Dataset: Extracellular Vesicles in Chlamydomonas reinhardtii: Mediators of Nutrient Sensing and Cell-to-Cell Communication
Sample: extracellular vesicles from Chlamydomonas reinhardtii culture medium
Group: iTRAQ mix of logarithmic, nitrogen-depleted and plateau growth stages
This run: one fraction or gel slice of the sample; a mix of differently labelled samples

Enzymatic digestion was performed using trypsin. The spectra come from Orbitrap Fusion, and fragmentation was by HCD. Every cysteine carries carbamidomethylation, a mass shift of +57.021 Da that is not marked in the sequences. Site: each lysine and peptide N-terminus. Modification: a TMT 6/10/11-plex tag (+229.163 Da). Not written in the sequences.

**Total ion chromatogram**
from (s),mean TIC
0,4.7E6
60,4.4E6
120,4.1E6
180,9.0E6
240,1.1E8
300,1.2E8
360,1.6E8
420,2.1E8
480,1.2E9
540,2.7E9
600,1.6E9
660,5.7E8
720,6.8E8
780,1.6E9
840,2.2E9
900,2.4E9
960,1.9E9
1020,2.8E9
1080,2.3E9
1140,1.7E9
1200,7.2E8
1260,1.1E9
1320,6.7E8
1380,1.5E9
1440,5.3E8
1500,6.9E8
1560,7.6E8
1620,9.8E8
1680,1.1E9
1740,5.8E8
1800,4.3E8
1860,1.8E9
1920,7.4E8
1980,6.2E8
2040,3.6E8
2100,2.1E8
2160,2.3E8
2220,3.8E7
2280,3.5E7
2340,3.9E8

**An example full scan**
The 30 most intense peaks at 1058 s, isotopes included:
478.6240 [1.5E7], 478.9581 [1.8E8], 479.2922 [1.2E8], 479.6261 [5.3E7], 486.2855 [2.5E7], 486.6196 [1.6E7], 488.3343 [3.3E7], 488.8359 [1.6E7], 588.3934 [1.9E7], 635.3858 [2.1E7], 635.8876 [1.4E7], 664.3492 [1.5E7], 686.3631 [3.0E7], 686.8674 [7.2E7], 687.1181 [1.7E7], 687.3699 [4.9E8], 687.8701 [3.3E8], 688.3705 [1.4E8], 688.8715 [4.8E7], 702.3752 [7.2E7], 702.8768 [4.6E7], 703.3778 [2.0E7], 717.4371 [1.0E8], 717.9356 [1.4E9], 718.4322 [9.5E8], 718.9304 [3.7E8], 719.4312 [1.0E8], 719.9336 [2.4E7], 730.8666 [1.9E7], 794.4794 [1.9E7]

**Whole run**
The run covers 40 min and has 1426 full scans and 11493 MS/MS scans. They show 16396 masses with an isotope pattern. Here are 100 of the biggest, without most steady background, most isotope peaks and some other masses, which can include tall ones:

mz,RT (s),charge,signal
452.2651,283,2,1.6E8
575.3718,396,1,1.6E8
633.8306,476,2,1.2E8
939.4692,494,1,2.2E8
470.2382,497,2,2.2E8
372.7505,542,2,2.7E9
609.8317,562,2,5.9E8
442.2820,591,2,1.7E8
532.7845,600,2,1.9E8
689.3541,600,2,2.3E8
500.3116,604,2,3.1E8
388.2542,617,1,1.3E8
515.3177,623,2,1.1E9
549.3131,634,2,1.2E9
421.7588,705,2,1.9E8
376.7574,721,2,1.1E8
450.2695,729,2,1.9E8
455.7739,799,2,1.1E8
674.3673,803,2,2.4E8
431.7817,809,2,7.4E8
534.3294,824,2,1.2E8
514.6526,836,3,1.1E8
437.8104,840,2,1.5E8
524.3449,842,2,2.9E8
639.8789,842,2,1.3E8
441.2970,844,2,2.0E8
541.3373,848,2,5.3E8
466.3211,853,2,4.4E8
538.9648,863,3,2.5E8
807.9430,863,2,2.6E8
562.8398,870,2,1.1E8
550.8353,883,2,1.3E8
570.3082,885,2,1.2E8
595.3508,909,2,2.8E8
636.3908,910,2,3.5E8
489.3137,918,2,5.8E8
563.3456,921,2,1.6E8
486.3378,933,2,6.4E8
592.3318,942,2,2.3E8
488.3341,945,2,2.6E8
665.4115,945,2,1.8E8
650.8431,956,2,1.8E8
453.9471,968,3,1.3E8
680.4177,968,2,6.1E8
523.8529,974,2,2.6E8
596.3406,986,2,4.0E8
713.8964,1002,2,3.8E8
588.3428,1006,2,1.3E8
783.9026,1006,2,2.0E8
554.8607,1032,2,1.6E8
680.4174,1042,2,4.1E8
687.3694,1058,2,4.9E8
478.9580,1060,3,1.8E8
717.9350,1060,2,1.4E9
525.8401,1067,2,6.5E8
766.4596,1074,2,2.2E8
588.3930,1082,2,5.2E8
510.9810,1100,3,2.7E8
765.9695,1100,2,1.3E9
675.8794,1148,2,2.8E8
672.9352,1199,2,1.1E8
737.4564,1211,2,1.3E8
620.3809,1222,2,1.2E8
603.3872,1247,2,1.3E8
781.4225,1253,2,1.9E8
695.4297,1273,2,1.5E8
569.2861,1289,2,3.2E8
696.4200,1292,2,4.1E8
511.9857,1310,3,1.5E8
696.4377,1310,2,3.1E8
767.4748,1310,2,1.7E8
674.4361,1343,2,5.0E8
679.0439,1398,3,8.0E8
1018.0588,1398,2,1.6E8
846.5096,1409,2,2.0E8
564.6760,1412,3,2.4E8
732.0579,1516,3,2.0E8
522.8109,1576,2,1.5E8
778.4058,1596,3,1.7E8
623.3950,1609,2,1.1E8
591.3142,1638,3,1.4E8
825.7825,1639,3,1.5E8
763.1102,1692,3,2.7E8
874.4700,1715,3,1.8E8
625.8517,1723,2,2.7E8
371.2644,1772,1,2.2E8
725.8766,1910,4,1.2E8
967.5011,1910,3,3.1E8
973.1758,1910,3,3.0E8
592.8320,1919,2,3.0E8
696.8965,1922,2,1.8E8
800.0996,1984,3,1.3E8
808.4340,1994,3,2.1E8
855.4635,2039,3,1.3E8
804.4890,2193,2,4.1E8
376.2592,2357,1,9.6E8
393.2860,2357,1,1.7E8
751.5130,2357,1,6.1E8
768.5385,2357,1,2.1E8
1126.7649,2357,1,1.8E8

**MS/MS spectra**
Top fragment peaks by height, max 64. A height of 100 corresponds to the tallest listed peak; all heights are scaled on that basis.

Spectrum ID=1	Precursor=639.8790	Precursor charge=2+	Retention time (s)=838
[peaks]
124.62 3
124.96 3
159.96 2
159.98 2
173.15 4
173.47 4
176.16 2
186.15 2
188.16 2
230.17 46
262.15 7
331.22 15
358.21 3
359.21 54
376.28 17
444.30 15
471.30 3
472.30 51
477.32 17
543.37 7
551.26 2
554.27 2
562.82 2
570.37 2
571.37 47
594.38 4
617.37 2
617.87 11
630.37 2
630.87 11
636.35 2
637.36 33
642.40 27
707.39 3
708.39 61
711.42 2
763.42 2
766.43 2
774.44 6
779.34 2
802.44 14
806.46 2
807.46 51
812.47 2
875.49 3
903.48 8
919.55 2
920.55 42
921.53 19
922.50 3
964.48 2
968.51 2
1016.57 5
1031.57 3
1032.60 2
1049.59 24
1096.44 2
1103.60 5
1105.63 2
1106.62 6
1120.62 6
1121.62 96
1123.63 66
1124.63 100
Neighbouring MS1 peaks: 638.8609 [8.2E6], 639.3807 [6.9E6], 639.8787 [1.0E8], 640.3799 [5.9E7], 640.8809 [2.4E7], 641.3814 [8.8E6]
Best candidate: EIVACTK, 99%
Fragment annotation:
  230.17 tag ion
  331.22 a1
  359.21 b1
  376.28 y1
  444.30 a2
  472.30 b2
  477.32 y2
  543.37 a3
  571.37 b3
  630.87 precursor-H2O++
  637.36 y3
  642.40 b4
  708.39 y4
  774.44 a5
  802.44 b5
  807.46 y5
  875.49 a6
  903.48 b6
  920.55 y6

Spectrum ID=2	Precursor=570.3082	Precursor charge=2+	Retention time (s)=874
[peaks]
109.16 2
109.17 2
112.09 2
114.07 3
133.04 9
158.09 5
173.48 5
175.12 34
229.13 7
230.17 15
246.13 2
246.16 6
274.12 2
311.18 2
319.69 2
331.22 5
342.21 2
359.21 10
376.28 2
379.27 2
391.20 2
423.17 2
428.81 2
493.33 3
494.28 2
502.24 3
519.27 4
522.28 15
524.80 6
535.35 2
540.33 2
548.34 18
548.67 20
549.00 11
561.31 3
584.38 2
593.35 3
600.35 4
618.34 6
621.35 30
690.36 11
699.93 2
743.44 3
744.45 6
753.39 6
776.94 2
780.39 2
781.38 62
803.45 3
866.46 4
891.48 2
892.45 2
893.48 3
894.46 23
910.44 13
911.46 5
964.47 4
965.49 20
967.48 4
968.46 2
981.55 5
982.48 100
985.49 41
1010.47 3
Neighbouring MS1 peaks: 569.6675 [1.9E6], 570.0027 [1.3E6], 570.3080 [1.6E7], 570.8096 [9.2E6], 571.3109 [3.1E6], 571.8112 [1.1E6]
Best candidate: EYVCIAR, 95%
Fragment annotation:
  112.09 imm. R-NH3
  133.04 imm. C(cam)
  158.09 y1-NH3
  175.12 y1
  229.13 y2-NH3
  230.17 tag ion
  246.13 internal-CI-CO
  246.16 y2
  274.12 internal-CI
  331.22 a1
  342.21 y3-NH3
  359.21 b1
  423.17 internal-YVC
  494.28 a2
  502.24 y4-NH3
  519.27 y4
  522.28 b2
  561.31 precursor-H2O++
  593.35 a3
  618.34 y5
  621.35 b3
  753.39 a4
  781.38 b4
  866.46 a5
  894.46 b5
  965.49 b6

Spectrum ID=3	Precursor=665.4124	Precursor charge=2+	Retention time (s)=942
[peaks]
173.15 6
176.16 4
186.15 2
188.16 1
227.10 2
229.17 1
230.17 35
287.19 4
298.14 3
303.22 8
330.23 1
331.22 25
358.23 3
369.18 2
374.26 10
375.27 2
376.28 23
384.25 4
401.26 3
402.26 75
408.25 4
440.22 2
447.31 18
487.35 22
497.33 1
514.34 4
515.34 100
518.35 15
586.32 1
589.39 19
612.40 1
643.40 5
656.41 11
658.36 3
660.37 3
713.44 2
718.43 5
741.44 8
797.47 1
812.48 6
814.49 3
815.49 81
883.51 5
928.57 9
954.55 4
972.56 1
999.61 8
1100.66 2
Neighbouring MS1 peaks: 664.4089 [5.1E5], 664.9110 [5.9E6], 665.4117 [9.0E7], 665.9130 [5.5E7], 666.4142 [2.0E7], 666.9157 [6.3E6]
Best candidate: TALPEAAAK, 99%
Fragment annotation:
  227.10 internal-PE
  230.17 tag ion
  298.14 internal-PEA
  303.22 a1
  331.22 b1
  369.18 internal-PEAA
  374.26 a2
  376.28 y1
  384.25 b2-H2O
  402.26 b2
  408.25 y6++
  440.22 internal-PEAAA
  447.31 y2
  487.35 a3
  497.33 b3-H2O
  515.34 b3
  518.35 y3
  589.39 y4
  612.40 b4
  656.41 precursor-H2O++
  713.44 a5
  718.43 y5
  741.44 b5
  797.47 y6-H2O
  812.48 b6
  815.49 y6
  883.51 b7
  928.57 y7
  954.55 b8
  999.61 y8

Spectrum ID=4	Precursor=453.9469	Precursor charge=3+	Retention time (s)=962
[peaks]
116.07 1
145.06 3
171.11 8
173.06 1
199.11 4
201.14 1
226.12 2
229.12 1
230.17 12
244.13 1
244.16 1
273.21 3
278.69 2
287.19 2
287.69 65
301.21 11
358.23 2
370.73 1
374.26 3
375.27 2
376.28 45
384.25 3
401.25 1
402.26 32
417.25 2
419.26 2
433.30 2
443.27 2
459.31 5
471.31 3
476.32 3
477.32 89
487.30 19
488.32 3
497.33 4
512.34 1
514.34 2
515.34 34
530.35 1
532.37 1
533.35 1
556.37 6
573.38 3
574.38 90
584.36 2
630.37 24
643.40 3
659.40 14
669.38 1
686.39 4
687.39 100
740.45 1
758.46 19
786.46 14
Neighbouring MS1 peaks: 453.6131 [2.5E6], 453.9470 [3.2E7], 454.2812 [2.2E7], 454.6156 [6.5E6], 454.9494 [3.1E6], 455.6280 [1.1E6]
Best candidate: ATIN(+0.98)GVPTK, 99%
Fragment annotation:
  145.06 internal-N(+0.98)G-CO
  171.11 internal-PT-CO
  173.06 internal-N(+0.98)G
  199.11 internal-PT
  229.12 internal-IN(+0.98)
  230.17 tag ion
  273.21 a1
  278.69 y3-H2O++
  287.69 y3++
  301.21 b1
  374.26 a2
  376.28 y1
  384.25 b2-H2O
  402.26 b2
  459.31 y2-H2O
  477.32 y2
  497.33 b3-H2O
  515.34 b3
  556.37 y3-H2O
  574.38 y3
  630.37 b4
  659.40 a5
  669.38 b5-H2O
  687.39 b5
  758.46 a6
  786.46 b6

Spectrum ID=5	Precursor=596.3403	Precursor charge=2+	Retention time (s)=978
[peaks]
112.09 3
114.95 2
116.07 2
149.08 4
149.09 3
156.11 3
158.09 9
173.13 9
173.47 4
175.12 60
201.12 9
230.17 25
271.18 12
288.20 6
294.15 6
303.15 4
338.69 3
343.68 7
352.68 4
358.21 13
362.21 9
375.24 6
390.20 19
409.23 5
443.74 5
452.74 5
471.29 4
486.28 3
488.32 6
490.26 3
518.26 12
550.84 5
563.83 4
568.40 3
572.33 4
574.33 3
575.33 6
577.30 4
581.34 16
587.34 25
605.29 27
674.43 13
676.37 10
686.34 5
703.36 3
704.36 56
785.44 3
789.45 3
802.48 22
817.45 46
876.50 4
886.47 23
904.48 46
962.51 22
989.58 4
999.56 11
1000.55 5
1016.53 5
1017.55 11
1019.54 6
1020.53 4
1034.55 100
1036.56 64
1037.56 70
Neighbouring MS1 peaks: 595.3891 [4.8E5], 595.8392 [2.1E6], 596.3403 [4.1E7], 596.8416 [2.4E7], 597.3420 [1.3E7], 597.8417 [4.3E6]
Best candidate: CQSVLSIR, 99%
Fragment annotation:
  112.09 imm. R-NH3
  158.09 y1-NH3
  173.13 internal-LS-CO
  175.12 y1
  201.12 internal-LS
  230.17 tag ion
  271.18 y2-NH3
  288.20 y2
  358.21 y3-NH3
  362.21 a1
  375.24 y3
  390.20 b1
  471.29 y4-NH3
  488.32 y4
  490.26 a2
  518.26 b2
  577.30 a3
  587.34 precursor-H2O++
  605.29 b3
  674.43 y6
  676.37 a4
  686.34 b4-H2O
  704.36 b4
  789.45 a5
  802.48 y7
  817.45 b5
  886.47 b6-H2O
  904.48 b6
  999.56 b7-H2O
  1017.55 b7

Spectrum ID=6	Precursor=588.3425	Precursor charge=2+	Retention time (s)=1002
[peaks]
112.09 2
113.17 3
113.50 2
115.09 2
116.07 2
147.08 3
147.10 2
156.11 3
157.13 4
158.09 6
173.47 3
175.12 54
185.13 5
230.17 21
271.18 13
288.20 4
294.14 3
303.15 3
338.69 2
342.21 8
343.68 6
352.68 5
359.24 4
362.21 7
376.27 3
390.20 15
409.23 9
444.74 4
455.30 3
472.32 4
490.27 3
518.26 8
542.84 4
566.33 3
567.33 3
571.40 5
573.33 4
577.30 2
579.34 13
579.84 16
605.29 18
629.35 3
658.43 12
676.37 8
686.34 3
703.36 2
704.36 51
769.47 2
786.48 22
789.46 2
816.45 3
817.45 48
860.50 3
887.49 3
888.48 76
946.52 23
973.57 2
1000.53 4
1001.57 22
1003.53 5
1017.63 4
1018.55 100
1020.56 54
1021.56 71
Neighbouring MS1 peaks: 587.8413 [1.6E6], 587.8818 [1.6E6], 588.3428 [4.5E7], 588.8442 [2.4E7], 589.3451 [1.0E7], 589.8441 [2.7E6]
Best candidate: CQSVLAIR, 99%
Fragment annotation:
  112.09 imm. R-NH3
  157.13 internal-LA-CO
  158.09 y1-NH3
  175.12 y1
  185.13 internal-LA
  230.17 tag ion
  271.18 y2-NH3
  288.20 y2
  342.21 y3-NH3
  359.24 y3
  362.21 a1
  390.20 b1
  455.30 y4-NH3
  472.32 y4
  490.27 a2
  518.26 b2
  571.40 y5
  577.30 a3
  579.34 precursor-H2O++
  579.84 precursor-H2O++ isotope
  605.29 b3
  658.43 y6
  676.37 a4
  704.36 b4
  769.47 y7-NH3
  786.48 y7
  817.45 b5
  888.48 b6
  973.57 a7
  1001.57 b7

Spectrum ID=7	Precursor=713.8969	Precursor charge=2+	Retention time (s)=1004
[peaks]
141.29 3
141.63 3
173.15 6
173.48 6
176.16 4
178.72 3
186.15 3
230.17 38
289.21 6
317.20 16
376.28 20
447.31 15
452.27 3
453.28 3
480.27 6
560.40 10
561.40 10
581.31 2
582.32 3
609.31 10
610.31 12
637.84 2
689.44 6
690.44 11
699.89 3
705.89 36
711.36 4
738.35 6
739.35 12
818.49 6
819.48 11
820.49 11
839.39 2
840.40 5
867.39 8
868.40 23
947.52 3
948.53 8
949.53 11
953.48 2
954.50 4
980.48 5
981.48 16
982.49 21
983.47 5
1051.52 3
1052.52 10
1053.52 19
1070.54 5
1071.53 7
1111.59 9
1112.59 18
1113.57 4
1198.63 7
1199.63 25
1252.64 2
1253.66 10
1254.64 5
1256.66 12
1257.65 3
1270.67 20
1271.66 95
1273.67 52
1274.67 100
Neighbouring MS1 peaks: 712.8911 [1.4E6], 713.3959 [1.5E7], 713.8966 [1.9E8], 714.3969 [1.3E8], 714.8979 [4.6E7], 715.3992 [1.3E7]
Best candidate: SYEEELAK, 99%
Fragment annotation:
  230.17 tag ion
  289.21 a1
  317.20 b1
  376.28 y1
  447.31 y2
  452.27 a2
  480.27 b2
  560.40 y3
  581.31 a3
  609.31 b3
  689.44 y4
  738.35 b4
  818.49 y5
  839.39 a5
  867.39 b5
  947.52 y6
  980.48 b6
  1051.52 b7

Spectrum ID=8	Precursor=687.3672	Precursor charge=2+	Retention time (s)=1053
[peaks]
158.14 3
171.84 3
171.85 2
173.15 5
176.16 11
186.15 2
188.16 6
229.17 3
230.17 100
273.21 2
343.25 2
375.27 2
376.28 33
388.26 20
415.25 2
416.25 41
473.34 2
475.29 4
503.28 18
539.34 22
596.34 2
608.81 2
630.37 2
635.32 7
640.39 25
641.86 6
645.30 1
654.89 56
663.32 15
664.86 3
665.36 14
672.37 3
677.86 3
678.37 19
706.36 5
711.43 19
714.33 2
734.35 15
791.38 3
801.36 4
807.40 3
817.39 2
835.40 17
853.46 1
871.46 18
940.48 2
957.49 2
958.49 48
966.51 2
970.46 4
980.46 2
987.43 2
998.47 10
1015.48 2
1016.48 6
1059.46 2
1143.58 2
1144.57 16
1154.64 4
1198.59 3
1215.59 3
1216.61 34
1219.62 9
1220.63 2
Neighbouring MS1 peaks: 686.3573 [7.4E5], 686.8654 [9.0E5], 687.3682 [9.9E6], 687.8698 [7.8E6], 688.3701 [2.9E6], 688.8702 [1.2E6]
Best candidate: WSCATYK, 99%
Fragment annotation:
  230.17 tag ion
  376.28 y1
  388.26 a1
  416.25 b1
  475.29 a2
  503.28 b2
  539.34 y2
  635.32 a3
  640.39 y3
  645.30 b3-H2O
  663.32 b3
  678.37 precursor-H2O++
  706.36 a4
  711.43 y4
  734.35 b4
  807.40 a5
  817.39 b5-H2O
  835.40 b5
  871.46 y5
  940.48 y6-H2O
  958.49 y6
  970.46 a6
  980.46 b6-H2O
  998.47 b6

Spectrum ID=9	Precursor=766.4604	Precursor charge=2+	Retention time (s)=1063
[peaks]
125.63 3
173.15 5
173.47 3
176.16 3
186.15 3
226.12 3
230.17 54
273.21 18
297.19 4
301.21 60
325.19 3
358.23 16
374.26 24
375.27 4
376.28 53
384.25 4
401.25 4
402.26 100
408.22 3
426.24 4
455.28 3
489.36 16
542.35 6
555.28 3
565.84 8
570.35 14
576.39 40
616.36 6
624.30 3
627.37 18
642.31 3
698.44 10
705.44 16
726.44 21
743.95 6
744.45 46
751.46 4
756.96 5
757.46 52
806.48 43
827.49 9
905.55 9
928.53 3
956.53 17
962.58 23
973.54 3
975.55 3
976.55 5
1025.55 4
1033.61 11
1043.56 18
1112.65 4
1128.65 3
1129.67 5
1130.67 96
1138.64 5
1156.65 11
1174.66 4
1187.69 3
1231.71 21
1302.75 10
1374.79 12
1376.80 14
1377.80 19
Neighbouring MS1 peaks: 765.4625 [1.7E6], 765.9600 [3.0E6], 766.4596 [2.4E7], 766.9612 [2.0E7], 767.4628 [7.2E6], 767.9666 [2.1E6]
Best candidate: ATPAGVTESIK, 99%
Fragment annotation:
  226.12 internal-PAG
  230.17 tag ion
  273.21 a1
  301.21 b1
  325.19 internal-PAGV
  374.26 a2
  376.28 y1
  384.25 b2-H2O
  402.26 b2
  426.24 internal-PAGVT
  489.36 y2
  542.35 a4
  555.28 internal-PAGVTE
  565.84 y9++
  570.35 b4
  576.39 y3
  616.36 y10++
  627.37 b5
  698.44 a6
  705.44 y4
  726.44 b6
  757.46 precursor-H2O++
  806.48 y5
  827.49 b7
  905.55 y6
  928.53 a8
  956.53 b8
  962.58 y7
  1025.55 b9-H2O
  1033.61 y8
  1043.56 b9
  1112.65 y9-H2O
  1128.65 a10
  1130.67 y9
  1138.64 b10-H2O
  1156.65 b10
  1231.71 y10

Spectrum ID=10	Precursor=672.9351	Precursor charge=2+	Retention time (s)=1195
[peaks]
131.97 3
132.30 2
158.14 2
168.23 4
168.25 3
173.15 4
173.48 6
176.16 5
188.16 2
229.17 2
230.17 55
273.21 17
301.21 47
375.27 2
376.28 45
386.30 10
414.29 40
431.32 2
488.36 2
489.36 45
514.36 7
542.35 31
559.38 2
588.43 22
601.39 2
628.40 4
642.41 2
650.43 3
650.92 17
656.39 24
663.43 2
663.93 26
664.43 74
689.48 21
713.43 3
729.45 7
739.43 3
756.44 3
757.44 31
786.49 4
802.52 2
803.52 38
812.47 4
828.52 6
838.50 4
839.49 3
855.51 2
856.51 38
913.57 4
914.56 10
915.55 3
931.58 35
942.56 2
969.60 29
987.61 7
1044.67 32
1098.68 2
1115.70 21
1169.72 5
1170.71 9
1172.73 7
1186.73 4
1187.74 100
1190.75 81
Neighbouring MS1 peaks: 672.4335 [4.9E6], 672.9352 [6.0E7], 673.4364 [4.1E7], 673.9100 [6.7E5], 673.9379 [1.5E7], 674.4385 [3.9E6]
Best candidate: ALQNTVLK, 99%
Fragment annotation:
  230.17 tag ion
  273.21 a1
  301.21 b1
  376.28 y1
  386.30 a2
  414.29 b2
  489.36 y2
  514.36 a3
  542.35 b3
  588.43 y3
  628.40 a4
  656.39 b4
  663.93 precursor-H2O++
  664.43 precursor-NH3++
  689.48 y4
  729.45 a5
  739.43 b5-H2O
  757.44 b5
  786.49 y5-NH3
  803.52 y5
  828.52 a6
  838.50 b6-H2O
  839.49 b6-NH3
  856.51 b6
  913.57 y6-H2O
  914.56 y6-NH3
  931.58 y6
  969.60 b7
  1044.67 y7

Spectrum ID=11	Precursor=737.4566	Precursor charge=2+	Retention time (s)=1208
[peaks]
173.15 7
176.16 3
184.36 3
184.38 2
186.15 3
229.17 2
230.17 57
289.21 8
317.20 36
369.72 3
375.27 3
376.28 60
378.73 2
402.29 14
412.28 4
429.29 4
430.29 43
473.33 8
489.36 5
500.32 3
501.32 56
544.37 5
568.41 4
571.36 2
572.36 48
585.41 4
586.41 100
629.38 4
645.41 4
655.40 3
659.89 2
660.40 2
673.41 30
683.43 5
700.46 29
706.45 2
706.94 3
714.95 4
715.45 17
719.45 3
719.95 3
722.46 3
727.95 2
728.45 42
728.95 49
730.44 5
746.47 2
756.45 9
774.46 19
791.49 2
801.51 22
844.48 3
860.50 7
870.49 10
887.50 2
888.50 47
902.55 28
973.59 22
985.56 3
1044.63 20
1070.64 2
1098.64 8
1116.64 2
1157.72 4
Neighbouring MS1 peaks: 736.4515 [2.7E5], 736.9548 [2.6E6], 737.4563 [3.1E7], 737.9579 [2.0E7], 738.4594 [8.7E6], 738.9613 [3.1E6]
Best candidate: SLAATTNPLK, 99%
Fragment annotation:
  230.17 tag ion
  289.21 a1
  317.20 b1
  376.28 y1
  402.29 a2
  412.28 b2-H2O
  430.29 b2
  473.33 a3
  489.36 y2
  501.32 b3
  544.37 a4
  568.41 y3-H2O
  572.36 b4
  586.41 y3
  645.41 a5
  655.40 b5-H2O
  673.41 b5
  683.43 y4-NH3
  700.46 y4
  728.45 precursor-H2O++
  728.95 precursor-NH3++
  756.45 b6-H2O
  774.46 b6
  801.51 y5
  860.50 a7
  870.49 b7-H2O
  888.50 b7
  902.55 y6
  973.59 y7
  985.56 b8
  1044.63 y8
  1070.64 a9
  1098.64 b9
  1157.72 y9

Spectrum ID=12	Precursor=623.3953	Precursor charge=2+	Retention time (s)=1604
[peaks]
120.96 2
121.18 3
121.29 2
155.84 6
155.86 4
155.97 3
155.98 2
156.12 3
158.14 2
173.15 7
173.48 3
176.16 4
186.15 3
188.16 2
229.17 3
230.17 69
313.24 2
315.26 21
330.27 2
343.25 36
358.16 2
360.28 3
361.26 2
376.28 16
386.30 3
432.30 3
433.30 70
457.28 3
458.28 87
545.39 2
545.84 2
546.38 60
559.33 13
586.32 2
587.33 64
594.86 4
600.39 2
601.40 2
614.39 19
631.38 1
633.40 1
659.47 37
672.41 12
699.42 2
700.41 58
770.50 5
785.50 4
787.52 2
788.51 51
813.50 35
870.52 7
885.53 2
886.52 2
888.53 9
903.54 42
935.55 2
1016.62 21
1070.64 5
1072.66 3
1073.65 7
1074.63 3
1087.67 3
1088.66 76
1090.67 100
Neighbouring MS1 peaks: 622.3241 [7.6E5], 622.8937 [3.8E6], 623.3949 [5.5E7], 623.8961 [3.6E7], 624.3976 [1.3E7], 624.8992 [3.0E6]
Best candidate: LDEIIGK, 99%
Fragment annotation:
  230.17 tag ion
  315.26 a1
  343.25 b1
  358.16 internal-DEI
  376.28 y1
  433.30 y2
  458.28 b2
  546.38 y3
  559.33 a3
  587.33 b3
  614.39 precursor-H2O++
  659.47 y4
  672.41 a4
  700.41 b4
  770.50 y5-H2O
  785.50 a5
  788.51 y5
  813.50 b5
  870.52 b6
  885.53 y6-H2O
  903.54 y6

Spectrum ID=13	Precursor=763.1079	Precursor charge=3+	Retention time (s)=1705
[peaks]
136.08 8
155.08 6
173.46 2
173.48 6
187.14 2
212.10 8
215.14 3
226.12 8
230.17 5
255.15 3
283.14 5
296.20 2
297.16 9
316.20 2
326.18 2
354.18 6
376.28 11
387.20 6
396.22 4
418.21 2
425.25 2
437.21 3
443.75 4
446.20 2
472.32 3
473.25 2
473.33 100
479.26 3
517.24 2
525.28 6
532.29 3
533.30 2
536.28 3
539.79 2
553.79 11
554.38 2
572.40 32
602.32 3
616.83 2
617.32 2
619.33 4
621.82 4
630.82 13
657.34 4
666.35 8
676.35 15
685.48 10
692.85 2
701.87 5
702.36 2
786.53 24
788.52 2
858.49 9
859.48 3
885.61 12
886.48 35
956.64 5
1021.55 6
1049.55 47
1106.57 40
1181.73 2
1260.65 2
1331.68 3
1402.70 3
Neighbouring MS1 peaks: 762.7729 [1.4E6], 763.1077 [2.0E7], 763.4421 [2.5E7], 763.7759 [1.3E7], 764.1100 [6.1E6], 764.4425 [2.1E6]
Best candidate: AGSSSGPLYGPGAAVTIVPK, 99%
Fragment annotation:
  136.08 imm. Y
  155.08 internal-GP
  187.14 internal-TI-CO
  212.10 internal-GPG
  215.14 internal-TI
  226.12 internal-PGA
  230.17 tag ion
  283.14 internal-GPGA
  297.16 internal-PGAA
  376.28 y1
  396.22 internal-PGAAV
  473.33 y2
  532.29 b4
  554.38 y3-H2O
  572.40 y3
  619.33 b5
  676.35 b6
  685.48 y4
  786.53 y5
  858.49 a8
  885.61 y6
  886.48 b8
  956.64 y7
  1021.55 a9
  1049.55 b9
  1106.57 b10
  1181.73 y10
  1260.65 b12
  1331.68 b13
  1402.70 b14

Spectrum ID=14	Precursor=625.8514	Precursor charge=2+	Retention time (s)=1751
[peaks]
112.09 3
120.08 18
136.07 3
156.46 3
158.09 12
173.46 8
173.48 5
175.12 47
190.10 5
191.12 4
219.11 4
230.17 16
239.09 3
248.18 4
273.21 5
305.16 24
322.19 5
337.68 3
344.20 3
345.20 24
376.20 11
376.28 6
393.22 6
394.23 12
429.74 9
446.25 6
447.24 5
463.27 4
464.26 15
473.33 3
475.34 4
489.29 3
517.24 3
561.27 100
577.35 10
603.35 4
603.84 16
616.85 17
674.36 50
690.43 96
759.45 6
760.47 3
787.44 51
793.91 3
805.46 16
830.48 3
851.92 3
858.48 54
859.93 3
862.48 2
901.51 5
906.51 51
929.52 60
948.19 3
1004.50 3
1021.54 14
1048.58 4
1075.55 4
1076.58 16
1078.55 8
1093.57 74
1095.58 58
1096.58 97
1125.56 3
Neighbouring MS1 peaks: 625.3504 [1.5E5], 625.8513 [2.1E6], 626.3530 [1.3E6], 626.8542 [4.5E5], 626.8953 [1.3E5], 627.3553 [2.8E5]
Best candidate: DTDILAAFR, 99%
Fragment annotation:
  112.09 imm. R-NH3
  120.08 imm. F
  158.09 y1-NH3
  175.12 y1
  191.12 internal-AF-CO
  219.11 internal-AF
  230.17 tag ion
  305.16 y2-NH3
  322.19 y2
  345.20 b1
  376.20 y3-NH3
  393.22 y3
  394.23 y7-H2O++
  446.25 b2
  447.24 y4-NH3
  464.26 y4
  561.27 b3
  577.35 y5
  616.85 precursor-H2O++
  674.36 b4
  690.43 y6
  759.45 a5
  787.44 b5
  805.46 y7
  830.48 a6
  858.48 b6
  906.51 y8
  929.52 b7
  1076.58 b8

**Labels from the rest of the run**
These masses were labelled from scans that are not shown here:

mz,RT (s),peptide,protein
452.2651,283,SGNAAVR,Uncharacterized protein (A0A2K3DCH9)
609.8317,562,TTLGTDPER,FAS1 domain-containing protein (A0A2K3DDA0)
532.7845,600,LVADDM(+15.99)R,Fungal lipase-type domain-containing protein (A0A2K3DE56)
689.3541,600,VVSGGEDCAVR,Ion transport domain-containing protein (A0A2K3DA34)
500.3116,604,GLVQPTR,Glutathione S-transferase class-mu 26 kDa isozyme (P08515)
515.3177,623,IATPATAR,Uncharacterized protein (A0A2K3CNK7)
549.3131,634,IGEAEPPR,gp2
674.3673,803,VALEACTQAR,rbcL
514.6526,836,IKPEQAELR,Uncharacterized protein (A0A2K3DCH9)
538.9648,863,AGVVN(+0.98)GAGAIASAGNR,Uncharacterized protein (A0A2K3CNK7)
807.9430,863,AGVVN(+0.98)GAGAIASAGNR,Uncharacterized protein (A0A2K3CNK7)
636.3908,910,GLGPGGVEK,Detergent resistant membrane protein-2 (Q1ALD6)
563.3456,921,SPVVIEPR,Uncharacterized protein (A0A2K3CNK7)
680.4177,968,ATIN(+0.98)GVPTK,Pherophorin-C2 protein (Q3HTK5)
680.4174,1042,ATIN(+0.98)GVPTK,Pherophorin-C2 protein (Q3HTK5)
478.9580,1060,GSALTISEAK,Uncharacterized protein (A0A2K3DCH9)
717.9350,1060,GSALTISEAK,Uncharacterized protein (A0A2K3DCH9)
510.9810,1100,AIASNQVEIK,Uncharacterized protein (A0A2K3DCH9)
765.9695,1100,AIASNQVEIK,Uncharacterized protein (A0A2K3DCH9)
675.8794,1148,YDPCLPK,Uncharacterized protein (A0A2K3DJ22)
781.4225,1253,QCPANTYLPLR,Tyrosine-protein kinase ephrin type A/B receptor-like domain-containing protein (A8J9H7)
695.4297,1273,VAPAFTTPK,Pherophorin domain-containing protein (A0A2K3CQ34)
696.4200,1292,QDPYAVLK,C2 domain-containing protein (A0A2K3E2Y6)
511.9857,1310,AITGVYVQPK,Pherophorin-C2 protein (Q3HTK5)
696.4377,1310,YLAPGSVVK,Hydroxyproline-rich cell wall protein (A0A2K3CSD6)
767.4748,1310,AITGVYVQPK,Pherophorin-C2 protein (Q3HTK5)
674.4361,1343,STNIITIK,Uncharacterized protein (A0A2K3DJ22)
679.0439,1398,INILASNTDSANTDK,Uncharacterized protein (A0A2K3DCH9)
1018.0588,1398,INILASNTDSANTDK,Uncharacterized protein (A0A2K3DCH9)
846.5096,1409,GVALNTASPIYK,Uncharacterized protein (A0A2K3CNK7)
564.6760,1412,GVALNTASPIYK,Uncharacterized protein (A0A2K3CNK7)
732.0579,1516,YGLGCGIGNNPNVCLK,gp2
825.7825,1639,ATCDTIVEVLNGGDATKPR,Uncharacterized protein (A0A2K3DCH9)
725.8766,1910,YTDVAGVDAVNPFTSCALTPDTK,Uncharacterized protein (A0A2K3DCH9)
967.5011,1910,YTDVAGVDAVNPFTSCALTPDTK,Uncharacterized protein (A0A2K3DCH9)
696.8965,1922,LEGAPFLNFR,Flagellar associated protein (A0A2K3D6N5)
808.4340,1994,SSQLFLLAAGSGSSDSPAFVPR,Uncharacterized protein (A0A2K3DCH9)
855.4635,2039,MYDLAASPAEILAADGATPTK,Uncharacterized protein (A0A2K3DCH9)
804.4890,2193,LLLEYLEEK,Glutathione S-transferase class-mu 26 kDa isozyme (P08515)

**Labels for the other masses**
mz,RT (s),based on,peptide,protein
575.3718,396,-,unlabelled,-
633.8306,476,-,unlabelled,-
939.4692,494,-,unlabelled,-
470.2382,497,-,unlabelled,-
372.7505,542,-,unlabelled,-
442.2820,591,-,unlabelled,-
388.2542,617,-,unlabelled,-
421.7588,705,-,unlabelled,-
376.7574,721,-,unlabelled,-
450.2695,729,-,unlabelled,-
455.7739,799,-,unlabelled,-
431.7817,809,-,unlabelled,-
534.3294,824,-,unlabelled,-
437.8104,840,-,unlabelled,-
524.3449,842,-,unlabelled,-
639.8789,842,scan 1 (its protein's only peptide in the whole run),EIVACTK,RBCS1 (or a close relative) (rests on one peptide)
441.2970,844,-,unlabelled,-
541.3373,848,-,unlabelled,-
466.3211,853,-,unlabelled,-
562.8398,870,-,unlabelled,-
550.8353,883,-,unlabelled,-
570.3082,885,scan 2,EYVCIAR,Uncharacterized protein (A0A2K3DX78)
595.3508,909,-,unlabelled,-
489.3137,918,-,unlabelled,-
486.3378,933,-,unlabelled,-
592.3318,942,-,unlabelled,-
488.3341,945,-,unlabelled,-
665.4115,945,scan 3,TALPEAAAK,Choline transporter-like protein (A0A2K3E635)
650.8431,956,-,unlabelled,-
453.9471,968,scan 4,ATIN(+0.98)GVPTK,Pherophorin-C2 protein (Q3HTK5)
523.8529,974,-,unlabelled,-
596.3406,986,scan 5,CQSVLSIR,Flagellar associated protein (A0A2K3E0C1)
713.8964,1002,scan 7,SYEEELAK,malE
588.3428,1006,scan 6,CQSVLAIR,Uncharacterized protein (A0A2K3E0A7)
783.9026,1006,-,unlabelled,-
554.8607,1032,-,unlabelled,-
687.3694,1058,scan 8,WSCATYK,gp2
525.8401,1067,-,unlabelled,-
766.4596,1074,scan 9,ATPAGVTESIK,Tyrosine-protein kinase ephrin type A/B receptor-like domain-containing protein (A8J9H7)
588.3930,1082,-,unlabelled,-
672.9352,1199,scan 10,ALQNTVLK,ALDCHL
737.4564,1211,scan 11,SLAATTNPLK,Uncharacterized protein (A0A2K3DCH9)
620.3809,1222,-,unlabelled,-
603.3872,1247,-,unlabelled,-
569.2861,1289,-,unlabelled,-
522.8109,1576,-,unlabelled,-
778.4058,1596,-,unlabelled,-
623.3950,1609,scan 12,LDEIIGK,Polycystin cation channel PKD1/PKD2 domain-containing protein (A0A2K3CPX6)
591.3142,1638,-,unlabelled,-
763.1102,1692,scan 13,AGSSSGPLYGPGAAVTIVPK,Uncharacterized protein (A0A2K3CNK7)
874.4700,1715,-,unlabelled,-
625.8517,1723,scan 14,DTDILAAFR,rbcL
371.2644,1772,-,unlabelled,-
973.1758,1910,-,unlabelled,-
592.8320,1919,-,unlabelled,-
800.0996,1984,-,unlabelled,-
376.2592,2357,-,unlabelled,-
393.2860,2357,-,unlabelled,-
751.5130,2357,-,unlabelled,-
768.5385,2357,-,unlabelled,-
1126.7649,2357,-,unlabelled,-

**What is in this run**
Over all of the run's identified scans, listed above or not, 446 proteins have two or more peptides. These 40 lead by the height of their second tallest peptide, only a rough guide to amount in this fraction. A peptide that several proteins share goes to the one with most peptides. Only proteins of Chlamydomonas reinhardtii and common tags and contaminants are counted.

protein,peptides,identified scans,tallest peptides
"Uncharacterized protein (CHLRE_09g392867v5, A0A2K3DCH9)",103,240,1.4E9 1.3E9 8.0E8
"Cell wall glycoprotein GP2 (gp2, A1KR25)",11,41,1.2E9 4.9E8 2.0E8
"Glutathione S-transferase class-mu 26 kDa isozyme (P08515, Schistosoma japonicum)",6,16,4.1E8 3.1E8 1.0E8
"Uncharacterized protein (CHLRE_07g321400v5, A0A2K3DJ22)",19,35,5.0E8 2.8E8 7.5E7
"Uncharacterized protein (CHLRE_18g750047v5, A0A2K3CNK7)",31,60,1.1E9 2.7E8 2.6E8
"Ribulose bisphosphate carboxylase large chain (rbcL, P00877)",9,17,2.7E8 2.4E8 5.7E7
"Tyrosine-protein kinase ephrin type A/B receptor-like domain-containing protein (CHLRE_16g650600v5, A8J9H7)",12,31,2.2E8 1.9E8 3.1E7
Pherophorin-C2 protein (Q3HTK5),10,26,6.1E8 1.7E8 2.7E7
"Ion transport domain-containing protein (CHLRE_10g434600v5, A0A2K3DA34)",21,47,2.3E8 1.0E8 9.9E7
"Fungal lipase-type domain-containing protein (CHLRE_09g390615v5, A0A2K3DE56)",10,17,1.9E8 6.7E7 5.1E7
"Calcium-transporting ATPase (CHLRE_02g145100v5, A0A2K3E3U6)",6,8,7.9E7 6.2E7 1.7E7
"Hydroxyproline-rich cell wall protein (CHLRE_16g693601v5, A0A2K3CSD6)",4,9,3.1E8 5.8E7 1.2E7
"Fibrocystin-L (CHLRE_07g340450v5, A0A2K3DKH4)",12,19,7.9E7 5.0E7 1.9E7
"Uncharacterized protein (CHLRE_06g298500v5, A0A2K3DQR9)",4,7,6.9E7 5.0E7 2.3E7
"40S ribosomal protein S3 (CHLRE_02g102250v5, A0A2K3E2C7)",5,7,6.9E7 4.9E7 1.5E7
"FAS1 domain-containing protein (CHLRE_09g394200v5, A0A2K3DDA0)",19,28,5.9E8 4.5E7 3.5E7
"Flagellar associated protein (CHLRE_12g544450v5, A0A2K3D6N5)",4,14,1.8E8 4.0E7 2.3E7
"Pherophorin domain-containing protein (CHLRE_09g396100v5, A0A2K3DD77)",8,38,5.2E7 3.5E7 2.3E7
"Transmembrane 9 superfamily member (CHLRE_10g439850v5, A8IIL1)",4,5,4.3E7 3.5E7 2.9E7
"Polycystin cation channel PKD1/PKD2 domain-containing protein (CHLRE_17g715300v5, A0A2K3CPX6)",10,15,1.1E8 3.3E7 2.1E7
"Trypsin (P00761, Sus scrofa), a common contaminant",6,8,4.6E7 3.3E7 6.3E6
"Flagellar associated protein (CHLRE_02g077800v5, A0A2K3E0C1)",6,12,4.0E8 3.2E7 9.8E6
"protein disulfide-isomerase (CHLRE_01g033550v5, A8HQT1)",3,4,4.3E7 3.0E7 4.9E5
"Keratin, type II cytoskeletal 1 (KRT1, P04264, Homo sapiens), a common contaminant",5,9,4.8E7 2.9E7 2.5E7
"Pherophorin domain-containing protein (CHLRE_17g717850v5, A0A2K3CQ34)",2,5,1.5E8 2.8E7
"Peptidase M11 gametolysin domain-containing protein (CHLRE_09g396772v5, A0A2K3DEM9)",7,12,6.4E7 2.5E7 2.2E7
"Calcium/calmodulin-dependent protein kinase II association-domain domain-containing protein (CHLRE_16g661850v5, A0A2K3CTK5)",2,4,3.1E7 2.5E7
"Pherophorin domain-containing protein (CHLRE_17g696700v5, A0A2K3CNM5)",6,9,8.1E7 2.4E7 1.4E7
"Elongation factor Tu, chloroplastic (CHLRE_12g498600v5, A0A2K3D3E1)",9,21,2.4E7 2.3E7 1.6E7
"Uncharacterized protein (CHLRE_03g172950v5, A0A2K3DX78)",4,8,1.2E8 2.3E7 2.3E6
"S-adenosylmethionine synthase (METM, A8HYU5)",3,5,3.4E7 2.3E7 1.1E6
"Choline transporter-like protein (CHLRE_01g021500v5, A0A2K3E635)",3,9,1.8E8 2.2E7 7.5E5
"malate dehydrogenase (MDH2, P93106)",3,5,3.0E7 2.2E7 1.4E7
"Uncharacterized protein (CHLRE_13g577352v5, A0A2K3D081)",3,4,2.5E7 2.2E7 3.5E6
"Uncharacterized protein (CHLRE_04g226850v5, A0A2K3DUQ0)",2,4,3.9E7 2.2E7
"Uncharacterized protein (CHLRE_12g493950v5, A8JDP6)",2,3,2.3E7 2.1E7
"phosphoglycerate mutase (2,3-diphosphoglycerate-independent) (CHLRE_06g272050v5, A8HVU5)",5,7,2.3E7 1.9E7 1.7E7
"Keratin, type I cytoskeletal 10 (KRT10, P13645, Homo sapiens), a common contaminant",3,6,4.8E7 1.9E7 1.6E6
"BRO1 domain-containing protein (CHLRE_01g004350v5, A0A2K3E4X9)",7,9,2.0E7 1.8E7 7.5E6
"Elongation factor Tu, chloroplastic (CHLRE_12g516200v5, A8JHX9)",12,15,3.7E7 1.7E7 9.1E6